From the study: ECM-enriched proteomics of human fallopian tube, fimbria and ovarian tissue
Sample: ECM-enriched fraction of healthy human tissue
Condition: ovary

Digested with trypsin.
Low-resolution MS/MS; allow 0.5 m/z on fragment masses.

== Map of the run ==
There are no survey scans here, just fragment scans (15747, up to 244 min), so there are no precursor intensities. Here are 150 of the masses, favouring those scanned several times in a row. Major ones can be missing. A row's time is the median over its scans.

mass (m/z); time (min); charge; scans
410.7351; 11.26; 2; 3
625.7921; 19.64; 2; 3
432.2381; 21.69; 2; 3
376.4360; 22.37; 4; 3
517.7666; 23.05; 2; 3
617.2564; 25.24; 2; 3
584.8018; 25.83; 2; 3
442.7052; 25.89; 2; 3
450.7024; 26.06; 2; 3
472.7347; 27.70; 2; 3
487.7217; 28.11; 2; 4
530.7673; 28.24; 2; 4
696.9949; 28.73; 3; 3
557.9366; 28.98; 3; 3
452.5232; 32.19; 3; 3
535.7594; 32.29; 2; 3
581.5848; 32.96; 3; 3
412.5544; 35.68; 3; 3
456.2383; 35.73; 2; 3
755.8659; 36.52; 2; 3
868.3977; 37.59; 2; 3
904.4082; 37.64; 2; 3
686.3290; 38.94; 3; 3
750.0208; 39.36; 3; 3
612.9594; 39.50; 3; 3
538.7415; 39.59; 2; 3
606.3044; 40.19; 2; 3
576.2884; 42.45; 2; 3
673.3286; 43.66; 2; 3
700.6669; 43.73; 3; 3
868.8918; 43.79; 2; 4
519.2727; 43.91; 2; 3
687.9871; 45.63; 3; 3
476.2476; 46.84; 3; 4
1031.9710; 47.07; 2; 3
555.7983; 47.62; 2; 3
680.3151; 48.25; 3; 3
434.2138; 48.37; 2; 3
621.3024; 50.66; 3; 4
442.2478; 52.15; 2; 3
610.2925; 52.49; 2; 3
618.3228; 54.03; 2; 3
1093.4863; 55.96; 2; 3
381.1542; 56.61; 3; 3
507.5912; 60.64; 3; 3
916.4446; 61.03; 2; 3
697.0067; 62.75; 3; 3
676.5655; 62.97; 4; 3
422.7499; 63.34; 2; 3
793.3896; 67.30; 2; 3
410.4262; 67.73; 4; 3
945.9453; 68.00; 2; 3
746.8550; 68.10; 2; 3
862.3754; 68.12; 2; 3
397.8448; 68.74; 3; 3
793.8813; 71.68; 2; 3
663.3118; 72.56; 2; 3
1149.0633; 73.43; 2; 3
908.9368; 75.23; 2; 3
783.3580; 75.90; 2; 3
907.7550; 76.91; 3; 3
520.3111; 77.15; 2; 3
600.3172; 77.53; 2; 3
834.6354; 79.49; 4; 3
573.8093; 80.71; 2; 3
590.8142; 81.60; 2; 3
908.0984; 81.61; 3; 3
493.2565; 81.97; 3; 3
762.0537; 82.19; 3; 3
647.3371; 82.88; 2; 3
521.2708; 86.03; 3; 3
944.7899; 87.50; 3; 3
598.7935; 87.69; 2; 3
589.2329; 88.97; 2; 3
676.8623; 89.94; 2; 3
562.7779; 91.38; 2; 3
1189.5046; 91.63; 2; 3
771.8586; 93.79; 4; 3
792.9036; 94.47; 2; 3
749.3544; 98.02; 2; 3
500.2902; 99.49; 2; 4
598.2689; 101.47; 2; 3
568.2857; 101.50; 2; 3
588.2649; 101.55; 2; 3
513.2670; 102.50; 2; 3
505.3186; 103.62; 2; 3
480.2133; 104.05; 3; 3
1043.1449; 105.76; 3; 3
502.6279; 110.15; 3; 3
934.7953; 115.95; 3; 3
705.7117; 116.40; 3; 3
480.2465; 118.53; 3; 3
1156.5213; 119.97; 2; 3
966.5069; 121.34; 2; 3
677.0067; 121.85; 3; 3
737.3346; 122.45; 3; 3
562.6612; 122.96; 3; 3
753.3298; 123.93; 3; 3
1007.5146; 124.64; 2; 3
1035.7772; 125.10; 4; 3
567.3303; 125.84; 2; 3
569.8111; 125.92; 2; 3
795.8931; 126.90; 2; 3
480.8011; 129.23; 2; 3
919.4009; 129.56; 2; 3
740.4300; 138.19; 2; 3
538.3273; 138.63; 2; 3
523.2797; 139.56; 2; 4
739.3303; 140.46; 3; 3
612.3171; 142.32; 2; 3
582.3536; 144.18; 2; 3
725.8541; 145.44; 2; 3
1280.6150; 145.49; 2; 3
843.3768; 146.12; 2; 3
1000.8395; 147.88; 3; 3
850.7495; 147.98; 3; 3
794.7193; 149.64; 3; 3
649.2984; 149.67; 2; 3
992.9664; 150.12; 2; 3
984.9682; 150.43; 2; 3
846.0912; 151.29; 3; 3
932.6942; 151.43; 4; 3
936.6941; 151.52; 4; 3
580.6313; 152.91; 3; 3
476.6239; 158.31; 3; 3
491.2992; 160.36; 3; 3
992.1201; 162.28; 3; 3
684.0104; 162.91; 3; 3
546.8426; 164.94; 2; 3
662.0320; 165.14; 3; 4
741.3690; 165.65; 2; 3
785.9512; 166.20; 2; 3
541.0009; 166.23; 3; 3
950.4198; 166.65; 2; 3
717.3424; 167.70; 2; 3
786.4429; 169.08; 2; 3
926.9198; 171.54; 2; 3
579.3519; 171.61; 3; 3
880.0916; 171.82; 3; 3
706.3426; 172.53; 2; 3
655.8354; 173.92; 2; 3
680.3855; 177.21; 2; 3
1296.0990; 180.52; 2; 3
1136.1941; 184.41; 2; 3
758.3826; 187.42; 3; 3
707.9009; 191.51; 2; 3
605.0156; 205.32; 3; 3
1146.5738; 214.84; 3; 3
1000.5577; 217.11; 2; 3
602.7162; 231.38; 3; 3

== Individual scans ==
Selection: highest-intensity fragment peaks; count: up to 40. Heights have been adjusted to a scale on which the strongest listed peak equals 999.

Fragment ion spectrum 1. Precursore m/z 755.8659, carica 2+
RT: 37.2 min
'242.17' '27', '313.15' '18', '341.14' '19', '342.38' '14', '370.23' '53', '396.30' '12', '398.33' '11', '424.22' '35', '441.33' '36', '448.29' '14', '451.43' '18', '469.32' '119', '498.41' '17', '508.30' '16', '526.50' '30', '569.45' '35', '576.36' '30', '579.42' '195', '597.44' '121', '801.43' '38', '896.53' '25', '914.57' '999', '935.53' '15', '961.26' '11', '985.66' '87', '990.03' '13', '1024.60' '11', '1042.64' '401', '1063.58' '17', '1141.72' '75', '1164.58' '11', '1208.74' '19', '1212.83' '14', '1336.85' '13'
Ion assignments:
- y4, 448.29
- y6, 576.36
- y9, 801.43
- y10, 914.57
- y11, 985.66
- y12, 1042.64
- y13, 1141.72
- b3, 242.17
- b5, 370.23
- b6, 469.32
- b7, 526.50
- b8, 597.44
- b12, 935.53
- b14, 1063.58
- y10-H2O, 896.53
- y12-H2O, 1024.60
- b7-H2O, 508.30
- b8-H2O, 579.42
- a6, 441.33
- a8, 569.45
Call: GAP[Oxidation]GAVGAP[Oxidation]GPAGATGDR
Assignment confidence: medium

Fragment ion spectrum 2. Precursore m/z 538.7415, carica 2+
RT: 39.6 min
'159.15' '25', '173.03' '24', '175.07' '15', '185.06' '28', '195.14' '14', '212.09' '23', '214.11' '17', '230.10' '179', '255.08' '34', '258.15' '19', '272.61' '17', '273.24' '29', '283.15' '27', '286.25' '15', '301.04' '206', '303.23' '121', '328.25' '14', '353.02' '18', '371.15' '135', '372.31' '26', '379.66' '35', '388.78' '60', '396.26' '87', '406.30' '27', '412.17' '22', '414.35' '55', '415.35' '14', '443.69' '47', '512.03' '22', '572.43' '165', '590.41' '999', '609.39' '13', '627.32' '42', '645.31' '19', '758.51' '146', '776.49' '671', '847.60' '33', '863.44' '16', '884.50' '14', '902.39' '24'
Ion assignments:
- y2, 303.23
- y5, 590.41
- y6, 776.49
- y6 2+, 388.78
- y7, 847.60
- b2, 173.03
- b3, 230.10
- b4, 301.04
- b7, 645.31
- b9, 902.39
- y3-H2O, 414.35
- y5-H2O, 572.43
- y6-H2O, 758.51
- b3-H2O, 212.09
- b4-H2O, 283.15
- b7-H2O, 627.32
- a4, 273.24
- immonium W, 159.15
Call: DGGAWGTEQR
Assignment confidence: high

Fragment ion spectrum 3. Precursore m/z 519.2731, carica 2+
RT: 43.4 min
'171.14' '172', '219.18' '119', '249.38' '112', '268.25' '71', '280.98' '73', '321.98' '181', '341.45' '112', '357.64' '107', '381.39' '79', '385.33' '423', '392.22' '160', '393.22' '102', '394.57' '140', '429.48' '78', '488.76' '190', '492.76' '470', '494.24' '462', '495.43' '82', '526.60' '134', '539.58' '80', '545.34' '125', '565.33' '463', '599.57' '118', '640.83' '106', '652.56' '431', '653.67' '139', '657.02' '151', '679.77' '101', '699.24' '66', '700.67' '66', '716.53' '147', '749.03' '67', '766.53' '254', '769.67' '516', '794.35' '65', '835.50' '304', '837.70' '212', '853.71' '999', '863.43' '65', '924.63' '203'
Ion assignments:
- y4, 494.24
- y5, 565.33
- y6, 652.56
- y7, 766.53
- y8, 853.71
- y9, 924.63
- b8, 716.53
- b9, 863.43
- y4 isotope, 495.43
- y6 isotope, 653.67
Call: IASNSATAFR
Assignment confidence: high

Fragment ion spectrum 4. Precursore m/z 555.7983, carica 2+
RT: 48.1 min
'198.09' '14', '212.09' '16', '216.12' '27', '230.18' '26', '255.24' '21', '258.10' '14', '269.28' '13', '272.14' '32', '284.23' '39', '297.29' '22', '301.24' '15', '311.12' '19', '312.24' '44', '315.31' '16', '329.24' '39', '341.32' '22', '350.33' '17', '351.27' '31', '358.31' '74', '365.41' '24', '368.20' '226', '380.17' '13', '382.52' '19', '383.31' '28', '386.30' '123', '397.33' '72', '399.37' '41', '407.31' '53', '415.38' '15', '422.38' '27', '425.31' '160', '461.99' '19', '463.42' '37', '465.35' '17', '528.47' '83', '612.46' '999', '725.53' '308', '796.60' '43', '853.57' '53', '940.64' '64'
Ion assignments:
- y2, 272.14
- y3, 329.24
- y6, 612.46
- y7, 725.53
- y8, 796.60
- y9, 853.57
- y10, 940.64
- b4, 315.31
- b5, 386.30
- y2-NH3, 255.24
- y3-NH3, 312.24
- y4-NH3, 425.31
- b4-H2O, 297.29
- b5-H2O, 368.20
- a3, 230.18
- a5, 358.31
- a7, 528.47
Call: GISGAIGP[Oxidation]P[Oxidation]GPR
Assignment confidence: medium

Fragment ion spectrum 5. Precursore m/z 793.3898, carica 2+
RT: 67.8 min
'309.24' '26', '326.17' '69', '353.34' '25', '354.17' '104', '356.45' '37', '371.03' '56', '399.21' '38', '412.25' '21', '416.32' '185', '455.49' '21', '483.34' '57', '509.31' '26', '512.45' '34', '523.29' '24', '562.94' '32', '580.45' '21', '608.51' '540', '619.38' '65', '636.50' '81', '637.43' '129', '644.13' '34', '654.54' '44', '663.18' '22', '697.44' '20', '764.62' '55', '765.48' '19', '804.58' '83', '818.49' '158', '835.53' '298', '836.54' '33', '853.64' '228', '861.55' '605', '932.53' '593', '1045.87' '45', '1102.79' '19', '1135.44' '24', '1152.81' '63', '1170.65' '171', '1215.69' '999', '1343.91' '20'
Ion assignments:
- y4, 416.32
- y8, 804.58
- y9, 861.55
- y10, 932.53
- y12, 1102.79
- y13, 1215.69
- y13 2+, 608.51
- y14 2+, 644.13
- y15, 1343.91
- b8, 654.54
- b11, 853.64
- b14, 1170.65
- y4-NH3, 399.21
- b5-H2O, 353.34
- b5-NH3, 354.17
- b7-H2O, 523.29
- b8-H2O, 636.50
- b8-NH3, 637.43
- b10-H2O, 764.62
- b11-H2O, 835.53
- b14-H2O, 1152.81
- a9, 697.44
Call: GANGAP[Oxidation]GIAGAP[Oxidation]GFP[Oxidation]GAR
Assignment confidence: medium

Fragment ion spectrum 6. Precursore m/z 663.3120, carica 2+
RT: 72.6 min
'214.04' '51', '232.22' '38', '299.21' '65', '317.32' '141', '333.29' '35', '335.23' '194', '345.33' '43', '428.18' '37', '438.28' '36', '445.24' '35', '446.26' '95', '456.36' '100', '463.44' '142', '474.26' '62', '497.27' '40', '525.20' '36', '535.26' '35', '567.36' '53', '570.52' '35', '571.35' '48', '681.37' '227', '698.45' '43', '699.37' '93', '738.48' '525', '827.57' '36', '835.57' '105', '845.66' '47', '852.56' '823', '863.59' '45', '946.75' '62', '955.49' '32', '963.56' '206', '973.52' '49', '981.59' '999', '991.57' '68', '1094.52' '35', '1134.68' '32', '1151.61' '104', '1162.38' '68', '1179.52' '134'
Ion assignments:
- y3, 335.23
- y4, 463.44
- y6, 681.37
- y7, 738.48
- y8, 852.56
- y9, 981.59
- y10, 1094.52
- y11, 1151.61
- b3, 232.22
- b4, 345.33
- b5, 474.26
- b9, 863.59
- b10, 991.57
- b12, 1179.52
- y4-H2O, 445.24
- y11-NH3, 1134.68
- b3-H2O, 214.04
- b5-H2O, 456.36
- b6-H2O, 570.52
- b6-NH3, 571.35
- b8-H2O, 698.45
- b8-NH3, 699.37
- b9-H2O, 845.66
- b10-H2O, 973.52
- a4 or y3-H2O, 317.32
- a5 or y4-NH3, 446.26
- y8-NH3 or a9, 835.57
- y9-H2O or a10, 963.56
Call: SSGIENGAFQGMK
Assignment confidence: high

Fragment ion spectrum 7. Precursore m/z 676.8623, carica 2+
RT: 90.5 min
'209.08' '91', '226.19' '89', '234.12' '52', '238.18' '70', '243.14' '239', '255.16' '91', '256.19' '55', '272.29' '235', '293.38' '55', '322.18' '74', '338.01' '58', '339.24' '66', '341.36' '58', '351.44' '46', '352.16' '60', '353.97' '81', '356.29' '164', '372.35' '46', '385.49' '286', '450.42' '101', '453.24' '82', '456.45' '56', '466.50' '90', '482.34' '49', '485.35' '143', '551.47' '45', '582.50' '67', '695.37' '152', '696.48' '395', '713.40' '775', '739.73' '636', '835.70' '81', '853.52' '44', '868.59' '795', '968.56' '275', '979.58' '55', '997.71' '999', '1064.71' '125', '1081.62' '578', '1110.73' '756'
Ion assignments:
- y2, 272.29
- y3, 385.49
- y4, 456.45
- y7, 739.73
- y8, 868.59
- y9, 997.71
- y10, 1110.73
- b2, 243.14
- b3, 356.29
- b4, 485.35
- b6, 713.40
- b9, 968.56
- b10, 1081.62
- y2-NH3, 255.16
- y9-H2O, 979.58
- b2-NH3, 226.19
- b3-NH3, 339.24
- b6-H2O, 695.37
- b6-NH3, 696.48
- b10-NH3, 1064.71
Call: NQLEEVPSALPR
Assignment confidence: high

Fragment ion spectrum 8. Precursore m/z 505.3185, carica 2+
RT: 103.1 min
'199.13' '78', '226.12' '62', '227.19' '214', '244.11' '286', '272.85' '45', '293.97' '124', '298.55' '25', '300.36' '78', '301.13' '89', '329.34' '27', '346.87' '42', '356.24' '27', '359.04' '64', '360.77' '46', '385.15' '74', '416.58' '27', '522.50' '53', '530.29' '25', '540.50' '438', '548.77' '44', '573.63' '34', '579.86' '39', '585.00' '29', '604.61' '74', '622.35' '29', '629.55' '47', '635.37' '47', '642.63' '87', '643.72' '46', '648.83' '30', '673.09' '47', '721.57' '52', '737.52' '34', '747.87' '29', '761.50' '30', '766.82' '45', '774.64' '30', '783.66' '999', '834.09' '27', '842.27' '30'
Ion assignments:
- y2, 244.11
- y7, 783.66
- b2, 227.19
- y2-H2O, 226.12
- a2, 199.13
Call: IIPLLTDPK
Assignment confidence: fairly high

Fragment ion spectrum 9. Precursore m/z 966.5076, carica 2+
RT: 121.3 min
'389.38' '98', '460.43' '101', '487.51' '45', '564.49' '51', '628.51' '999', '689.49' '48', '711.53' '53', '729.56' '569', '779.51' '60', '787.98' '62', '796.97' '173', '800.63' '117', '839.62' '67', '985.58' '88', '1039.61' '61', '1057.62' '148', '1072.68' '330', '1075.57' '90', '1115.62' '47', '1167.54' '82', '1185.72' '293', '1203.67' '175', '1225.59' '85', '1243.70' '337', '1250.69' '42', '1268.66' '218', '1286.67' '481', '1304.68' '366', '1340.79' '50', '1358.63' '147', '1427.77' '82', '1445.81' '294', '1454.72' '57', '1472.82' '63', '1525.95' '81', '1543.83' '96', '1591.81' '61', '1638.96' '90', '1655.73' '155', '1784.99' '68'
Ion assignments:
- y3, 389.38
- y4, 460.43
- y6, 628.51
- y7, 729.56
- y8, 800.63
- y10, 985.58
- y11, 1072.68
- y13, 1243.70
- y14, 1358.63
- y15, 1445.81
- y16 2+, 796.97
- b4, 487.51
- b6, 689.49
- b10, 1075.57
- b12, 1203.67
- b13, 1304.68
- b15, 1472.82
- b16, 1543.83
- y7-H2O, 711.53
- y9-H2O, 839.62
- y13-H2O, 1225.59
- y14-H2O, 1340.79
- y15-H2O, 1427.77
- y16-H2O 2+, 787.98
- b10-H2O, 1057.62
- b11-NH3, 1115.62
- b12-H2O, 1185.72
- b13-H2O, 1286.67
- b15-H2O, 1454.72
- b16-H2O, 1525.95
- b17-H2O, 1638.96
Call: LLLFSDGNSQGATPAAIEK
Assignment confidence: high

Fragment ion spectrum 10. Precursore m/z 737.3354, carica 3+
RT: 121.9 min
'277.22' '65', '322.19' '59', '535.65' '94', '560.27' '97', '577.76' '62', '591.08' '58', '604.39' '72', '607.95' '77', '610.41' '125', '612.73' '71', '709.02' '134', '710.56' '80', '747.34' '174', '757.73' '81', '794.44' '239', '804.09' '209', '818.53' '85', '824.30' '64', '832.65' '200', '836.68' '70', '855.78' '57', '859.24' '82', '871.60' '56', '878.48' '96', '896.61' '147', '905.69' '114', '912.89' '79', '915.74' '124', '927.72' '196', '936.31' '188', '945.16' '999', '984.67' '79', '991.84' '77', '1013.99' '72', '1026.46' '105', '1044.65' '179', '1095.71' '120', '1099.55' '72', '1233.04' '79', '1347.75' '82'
Ion assignments:
- y8, 794.44
- y10, 1044.65
- y14 2+, 747.34
- y15 2+, 804.09
- y17 2+, 896.61
- y18 2+, 945.16
- y19 2+, 1026.46
- b3, 322.19
- b6, 604.39
- b8, 818.53
- b9, 905.69
- b13 2+, 709.02
- y16-H2O 2+, 859.24
- y18-H2O 2+, 936.31
Call: SAYPGQITSNM[Oxidation]FCAGYLEGGK
Assignment confidence: fairly high

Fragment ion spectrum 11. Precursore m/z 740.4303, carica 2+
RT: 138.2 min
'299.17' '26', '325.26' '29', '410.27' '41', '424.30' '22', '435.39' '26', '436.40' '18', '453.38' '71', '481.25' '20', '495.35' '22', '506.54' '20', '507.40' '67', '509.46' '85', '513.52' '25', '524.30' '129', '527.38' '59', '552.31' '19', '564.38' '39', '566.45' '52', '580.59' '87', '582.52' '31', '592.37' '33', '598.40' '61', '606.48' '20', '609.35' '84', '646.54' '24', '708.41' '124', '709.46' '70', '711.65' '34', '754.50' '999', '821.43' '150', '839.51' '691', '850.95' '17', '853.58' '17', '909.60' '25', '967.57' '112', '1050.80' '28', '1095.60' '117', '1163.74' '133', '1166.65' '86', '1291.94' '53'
Ion assignments:
- y7, 754.50
- y10, 967.57
- y11, 1095.60
- y12, 1166.65
- b9, 839.51
- b11, 1050.80
- b12, 1163.74
- b13, 1291.94
- y3-H2O, 299.17
- y5-NH3, 527.38
- b5-H2O, 495.35
- b6-H2O, 552.31
- b7-H2O, 609.35
- b8-H2O, 708.41
- b9-H2O, 821.43
Call: VTIAQGGVLPNIQAV
Assignment confidence: high

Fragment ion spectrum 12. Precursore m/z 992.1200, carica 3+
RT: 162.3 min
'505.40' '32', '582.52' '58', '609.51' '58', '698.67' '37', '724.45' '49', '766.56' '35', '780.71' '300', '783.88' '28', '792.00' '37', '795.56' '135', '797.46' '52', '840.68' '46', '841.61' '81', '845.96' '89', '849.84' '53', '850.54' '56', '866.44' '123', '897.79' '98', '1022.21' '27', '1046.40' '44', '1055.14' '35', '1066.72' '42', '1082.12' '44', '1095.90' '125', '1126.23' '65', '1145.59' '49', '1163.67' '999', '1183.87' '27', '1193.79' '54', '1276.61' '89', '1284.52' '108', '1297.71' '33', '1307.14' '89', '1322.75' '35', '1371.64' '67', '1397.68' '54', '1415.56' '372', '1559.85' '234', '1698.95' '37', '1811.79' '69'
Ion assignments:
- y5, 609.51
- y6, 724.45
- y7, 795.56
- y8, 866.44
- y10, 1066.72
- y11, 1163.67
- y11 2+, 582.52
- y12, 1276.61
- y15, 1559.85
- y15 2+, 780.71
- y16 2+, 845.96
- b7, 797.46
- b11, 1284.52
- b12, 1415.56
- b15 2+, 849.84
- b16, 1811.79
- b19 2+, 1055.14
- b21 2+, 1126.23
- y11-H2O, 1145.59
- b12-H2O, 1397.68
- b15-NH3 2+, 841.61
- b24-H2O 2+, 1297.71
- b16-H2O 2+ or b16-NH3 2+, 897.79
Call: SHC[Carbamidomethyl]IAEVENDEMPADLPSLAADFVESK
Assignment confidence: fairly high

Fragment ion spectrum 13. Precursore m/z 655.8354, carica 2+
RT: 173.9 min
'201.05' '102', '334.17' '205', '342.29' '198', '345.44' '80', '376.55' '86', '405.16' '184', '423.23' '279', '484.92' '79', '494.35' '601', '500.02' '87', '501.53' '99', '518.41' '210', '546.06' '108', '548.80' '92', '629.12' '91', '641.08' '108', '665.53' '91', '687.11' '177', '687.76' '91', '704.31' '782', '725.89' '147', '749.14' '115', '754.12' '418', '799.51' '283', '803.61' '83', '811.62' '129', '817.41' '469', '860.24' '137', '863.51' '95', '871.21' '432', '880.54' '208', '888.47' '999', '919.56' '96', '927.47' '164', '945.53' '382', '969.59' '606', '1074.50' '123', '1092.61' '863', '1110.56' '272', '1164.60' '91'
Ion assignments:
- y4, 423.23
- y5, 494.35
- y7, 754.12
- y9, 969.59
- b3, 342.29
- b6, 704.31
- b7, 817.41
- b8, 888.47
- b9, 945.53
- b10, 1092.61
- y2-H2O, 201.05
- y4-H2O, 405.16
- y11-NH3, 1164.60
- b7-H2O, 799.51
- b9-H2O, 927.47
- b10-H2O, 1074.50
Call: EIVTNFLAGFEA
Assignment confidence: high

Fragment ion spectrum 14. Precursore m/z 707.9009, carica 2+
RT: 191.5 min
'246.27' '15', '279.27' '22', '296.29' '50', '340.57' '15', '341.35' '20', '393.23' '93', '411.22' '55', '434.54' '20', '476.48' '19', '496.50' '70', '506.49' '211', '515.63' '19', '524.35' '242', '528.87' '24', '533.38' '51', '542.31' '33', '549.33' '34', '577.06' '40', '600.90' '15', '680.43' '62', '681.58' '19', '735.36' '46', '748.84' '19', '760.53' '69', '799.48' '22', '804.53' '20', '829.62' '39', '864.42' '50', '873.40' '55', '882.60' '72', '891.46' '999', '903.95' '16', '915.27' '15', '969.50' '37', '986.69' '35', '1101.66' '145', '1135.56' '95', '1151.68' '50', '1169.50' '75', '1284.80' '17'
Ion assignments:
- y5, 533.38
- y6, 680.43
- y8, 891.46
- y10, 1101.66
- b4, 411.22
- b5, 524.35
- b7, 735.36
- b8, 882.60
- b9, 969.50
- b11, 1169.50
- y3-H2O, 341.35
- y8-H2O, 873.40
- y9-H2O, 986.69
- b3-H2O, 296.29
- b4-H2O, 393.23
- b5-H2O, 506.49
- b8-H2O, 864.42
- b11-H2O, 1151.68
- a5, 496.50
- y6 isotope, 681.58
Call: ISLPLPNFSSLNL
Assignment confidence: high

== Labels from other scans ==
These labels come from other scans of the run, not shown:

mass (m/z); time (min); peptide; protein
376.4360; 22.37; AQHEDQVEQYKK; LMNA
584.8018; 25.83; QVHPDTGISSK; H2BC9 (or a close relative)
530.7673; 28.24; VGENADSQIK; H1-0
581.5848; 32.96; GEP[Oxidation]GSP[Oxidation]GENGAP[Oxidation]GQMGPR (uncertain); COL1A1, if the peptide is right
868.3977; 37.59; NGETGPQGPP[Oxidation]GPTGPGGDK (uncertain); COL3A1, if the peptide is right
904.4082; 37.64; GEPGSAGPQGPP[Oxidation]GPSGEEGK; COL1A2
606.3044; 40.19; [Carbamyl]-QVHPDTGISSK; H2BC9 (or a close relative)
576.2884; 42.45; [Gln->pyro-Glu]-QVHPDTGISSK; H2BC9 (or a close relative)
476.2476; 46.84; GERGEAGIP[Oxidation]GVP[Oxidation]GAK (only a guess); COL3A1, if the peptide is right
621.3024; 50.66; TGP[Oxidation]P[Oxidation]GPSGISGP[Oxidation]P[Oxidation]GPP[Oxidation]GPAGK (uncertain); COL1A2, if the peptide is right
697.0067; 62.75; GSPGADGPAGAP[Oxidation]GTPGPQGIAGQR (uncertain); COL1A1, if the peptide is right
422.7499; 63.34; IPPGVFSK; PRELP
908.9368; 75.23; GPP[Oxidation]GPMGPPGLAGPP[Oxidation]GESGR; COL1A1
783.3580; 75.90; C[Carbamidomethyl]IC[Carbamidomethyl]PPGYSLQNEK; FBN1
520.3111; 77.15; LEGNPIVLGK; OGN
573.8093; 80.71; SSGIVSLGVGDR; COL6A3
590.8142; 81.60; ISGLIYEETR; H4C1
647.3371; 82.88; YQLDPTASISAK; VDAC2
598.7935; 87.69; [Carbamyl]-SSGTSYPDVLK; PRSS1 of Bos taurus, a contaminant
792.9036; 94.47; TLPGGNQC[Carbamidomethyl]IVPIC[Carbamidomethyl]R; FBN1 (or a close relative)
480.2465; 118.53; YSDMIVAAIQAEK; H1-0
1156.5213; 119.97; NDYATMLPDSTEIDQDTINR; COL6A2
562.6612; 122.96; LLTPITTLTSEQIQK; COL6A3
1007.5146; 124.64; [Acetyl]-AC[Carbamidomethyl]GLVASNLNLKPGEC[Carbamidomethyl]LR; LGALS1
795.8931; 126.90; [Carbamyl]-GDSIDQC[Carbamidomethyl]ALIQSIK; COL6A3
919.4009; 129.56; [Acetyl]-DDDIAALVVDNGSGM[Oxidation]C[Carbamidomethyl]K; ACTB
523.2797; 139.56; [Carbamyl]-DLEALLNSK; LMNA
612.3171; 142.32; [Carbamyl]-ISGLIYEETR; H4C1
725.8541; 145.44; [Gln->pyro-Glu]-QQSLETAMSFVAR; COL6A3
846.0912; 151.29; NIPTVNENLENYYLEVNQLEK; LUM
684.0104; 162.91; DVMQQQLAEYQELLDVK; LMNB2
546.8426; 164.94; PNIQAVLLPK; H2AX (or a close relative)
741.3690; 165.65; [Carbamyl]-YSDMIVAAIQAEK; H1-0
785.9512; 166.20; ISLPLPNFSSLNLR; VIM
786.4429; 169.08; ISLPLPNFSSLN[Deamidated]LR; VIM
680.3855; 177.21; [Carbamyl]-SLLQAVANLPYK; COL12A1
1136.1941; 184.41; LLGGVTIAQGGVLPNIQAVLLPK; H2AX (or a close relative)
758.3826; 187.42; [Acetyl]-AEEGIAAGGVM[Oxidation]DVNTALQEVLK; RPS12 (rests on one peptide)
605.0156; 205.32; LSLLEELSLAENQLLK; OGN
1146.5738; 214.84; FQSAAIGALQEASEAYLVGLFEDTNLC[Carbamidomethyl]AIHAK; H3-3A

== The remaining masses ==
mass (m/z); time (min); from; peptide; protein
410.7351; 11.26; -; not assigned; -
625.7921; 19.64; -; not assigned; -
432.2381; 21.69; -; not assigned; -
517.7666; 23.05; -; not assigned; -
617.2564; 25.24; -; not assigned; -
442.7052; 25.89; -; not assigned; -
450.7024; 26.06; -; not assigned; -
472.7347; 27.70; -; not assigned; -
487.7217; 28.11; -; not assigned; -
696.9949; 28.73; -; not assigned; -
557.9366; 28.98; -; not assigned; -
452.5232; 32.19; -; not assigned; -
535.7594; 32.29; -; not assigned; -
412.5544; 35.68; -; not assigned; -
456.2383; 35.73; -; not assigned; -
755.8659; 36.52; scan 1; GAP[Oxidation]GAVGAP[Oxidation]GPAGATGDR (uncertain); COL1A2, if the peptide is right
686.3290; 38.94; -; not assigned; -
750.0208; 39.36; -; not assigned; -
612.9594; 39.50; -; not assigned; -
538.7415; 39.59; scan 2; DGGAWGTEQR; LGALS1
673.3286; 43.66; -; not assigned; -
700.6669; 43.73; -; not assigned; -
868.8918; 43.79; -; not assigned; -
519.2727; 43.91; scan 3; IASNSATAFR; COL6A3
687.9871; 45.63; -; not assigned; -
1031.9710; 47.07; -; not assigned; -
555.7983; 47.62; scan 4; GISGAIGP[Oxidation]P[Oxidation]GPR (uncertain); COL12A1, if the peptide is right
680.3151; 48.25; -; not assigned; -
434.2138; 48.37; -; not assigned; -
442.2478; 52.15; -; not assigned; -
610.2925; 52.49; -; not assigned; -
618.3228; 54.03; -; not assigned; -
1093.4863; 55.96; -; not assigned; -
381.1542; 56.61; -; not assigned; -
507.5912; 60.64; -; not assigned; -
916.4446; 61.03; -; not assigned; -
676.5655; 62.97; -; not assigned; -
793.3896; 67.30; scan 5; GANGAP[Oxidation]GIAGAP[Oxidation]GFP[Oxidation]GAR (uncertain); COL1A1, if the peptide is right
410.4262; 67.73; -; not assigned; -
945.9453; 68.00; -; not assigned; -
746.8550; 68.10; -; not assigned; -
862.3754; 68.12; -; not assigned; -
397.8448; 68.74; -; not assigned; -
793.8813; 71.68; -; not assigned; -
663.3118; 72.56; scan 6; SSGIENGAFQGMK; DCN
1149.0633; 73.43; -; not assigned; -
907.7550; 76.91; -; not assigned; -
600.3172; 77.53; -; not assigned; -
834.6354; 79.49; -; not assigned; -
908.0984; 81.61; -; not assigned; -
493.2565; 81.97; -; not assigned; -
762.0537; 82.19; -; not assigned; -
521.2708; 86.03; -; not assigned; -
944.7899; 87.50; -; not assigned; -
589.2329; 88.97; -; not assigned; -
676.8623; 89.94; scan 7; NQLEEVPSALPR; PRELP
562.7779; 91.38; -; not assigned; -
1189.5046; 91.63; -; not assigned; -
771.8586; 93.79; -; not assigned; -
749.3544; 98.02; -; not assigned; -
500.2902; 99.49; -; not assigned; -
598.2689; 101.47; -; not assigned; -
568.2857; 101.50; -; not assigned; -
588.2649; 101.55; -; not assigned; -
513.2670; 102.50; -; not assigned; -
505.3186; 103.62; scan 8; IIPLLTDPK; EPHX1
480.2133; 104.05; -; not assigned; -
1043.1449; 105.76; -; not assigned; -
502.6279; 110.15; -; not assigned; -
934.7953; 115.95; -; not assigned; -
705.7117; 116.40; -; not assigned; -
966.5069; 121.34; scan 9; LLLFSDGNSQGATPAAIEK; COL6A1
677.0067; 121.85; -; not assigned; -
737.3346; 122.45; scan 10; SAYPGQITSNM[Oxidation]FCAGYLEGGK; PRSS1 of Bos taurus, a contaminant
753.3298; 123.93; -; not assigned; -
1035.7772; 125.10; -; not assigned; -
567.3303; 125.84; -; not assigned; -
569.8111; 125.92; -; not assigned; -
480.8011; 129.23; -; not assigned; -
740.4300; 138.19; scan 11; VTIAQGGVLPNIQAV; H2AX (or a close relative)
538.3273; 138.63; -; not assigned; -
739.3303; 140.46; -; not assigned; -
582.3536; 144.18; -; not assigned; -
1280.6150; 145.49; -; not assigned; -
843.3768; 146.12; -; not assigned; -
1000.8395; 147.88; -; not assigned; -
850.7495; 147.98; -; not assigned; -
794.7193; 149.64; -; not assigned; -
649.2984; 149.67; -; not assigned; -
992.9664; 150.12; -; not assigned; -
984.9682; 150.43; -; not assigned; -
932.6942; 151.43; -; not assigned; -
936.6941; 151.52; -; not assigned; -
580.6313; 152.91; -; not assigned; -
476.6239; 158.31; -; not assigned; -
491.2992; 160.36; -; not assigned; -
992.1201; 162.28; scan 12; SHC[Carbamidomethyl]IAEVENDEMPADLPSLAADFVESK; ALB
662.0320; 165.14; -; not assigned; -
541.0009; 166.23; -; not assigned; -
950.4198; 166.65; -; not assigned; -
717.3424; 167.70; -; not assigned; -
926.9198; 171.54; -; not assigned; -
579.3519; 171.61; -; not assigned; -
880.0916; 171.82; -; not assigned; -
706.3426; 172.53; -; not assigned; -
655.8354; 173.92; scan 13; EIVTNFLAGFEA; ATP5F1A
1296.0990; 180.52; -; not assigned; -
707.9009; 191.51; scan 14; ISLPLPNFSSLNL; VIM
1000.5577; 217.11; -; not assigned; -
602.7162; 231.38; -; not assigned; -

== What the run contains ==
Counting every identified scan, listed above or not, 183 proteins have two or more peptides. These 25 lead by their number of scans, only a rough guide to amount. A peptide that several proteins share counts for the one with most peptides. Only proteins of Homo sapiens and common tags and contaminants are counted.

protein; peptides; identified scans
Serine protease 1 (PRSS1, P00760, Bos taurus), a common contaminant; 17; 320
Collagen alpha-1(I) chain (COL1A1, P02452); 47; 283
Collagen alpha-3(VI) chain (COL6A3, P12111); 84; 212
Collagen alpha-2(I) chain (COL1A2, P08123); 51; 210
Collagen alpha-1(III) chain (COL3A1, P02461); 41; 157
Fibrillin-1 (FBN1, P35555); 67; 125
Histone H2AX (H2AX, P16104) (or a close relative); 11; 111
Collagen alpha-1(XII) chain (COL12A1, Q99715); 52; 94
Histone H4 (H4C1, P62805); 8; 71
Prelamin-A/C (LMNA, P02545); 34; 63
Collagen alpha-1(VI) chain (COL6A1, P12109); 17; 61
Actin, cytoplasmic 1 (ACTB, P60709); 19; 55
Myosin-11 (MYH11, P35749); 27; 49
Histone H2B type 1-H (H2BC9, Q93079) (or a close relative); 7; 49
Collagen alpha-2(VI) chain (COL6A2, P12110); 18; 48
Collagen alpha-1(XIV) chain (COL14A1, Q05707); 29; 47
Myosin-9 (MYH9, P35579); 26; 42
Decorin (DCN, P07585); 10; 41
EMILIN-1 (EMILIN1, Q9Y6C2); 23; 39
Vimentin (VIM, P08670); 21; 39
Mimecan (OGN, P20774); 9; 33
Galectin-1 (LGALS1, P09382); 10; 31
Lumican (LUM, P51884); 10; 28
Basement membrane-specific heparan sulfate proteoglycan core protein (HSPG2, P98160); 21; 27
Tubulin beta chain (TUBB, P07437); 12; 24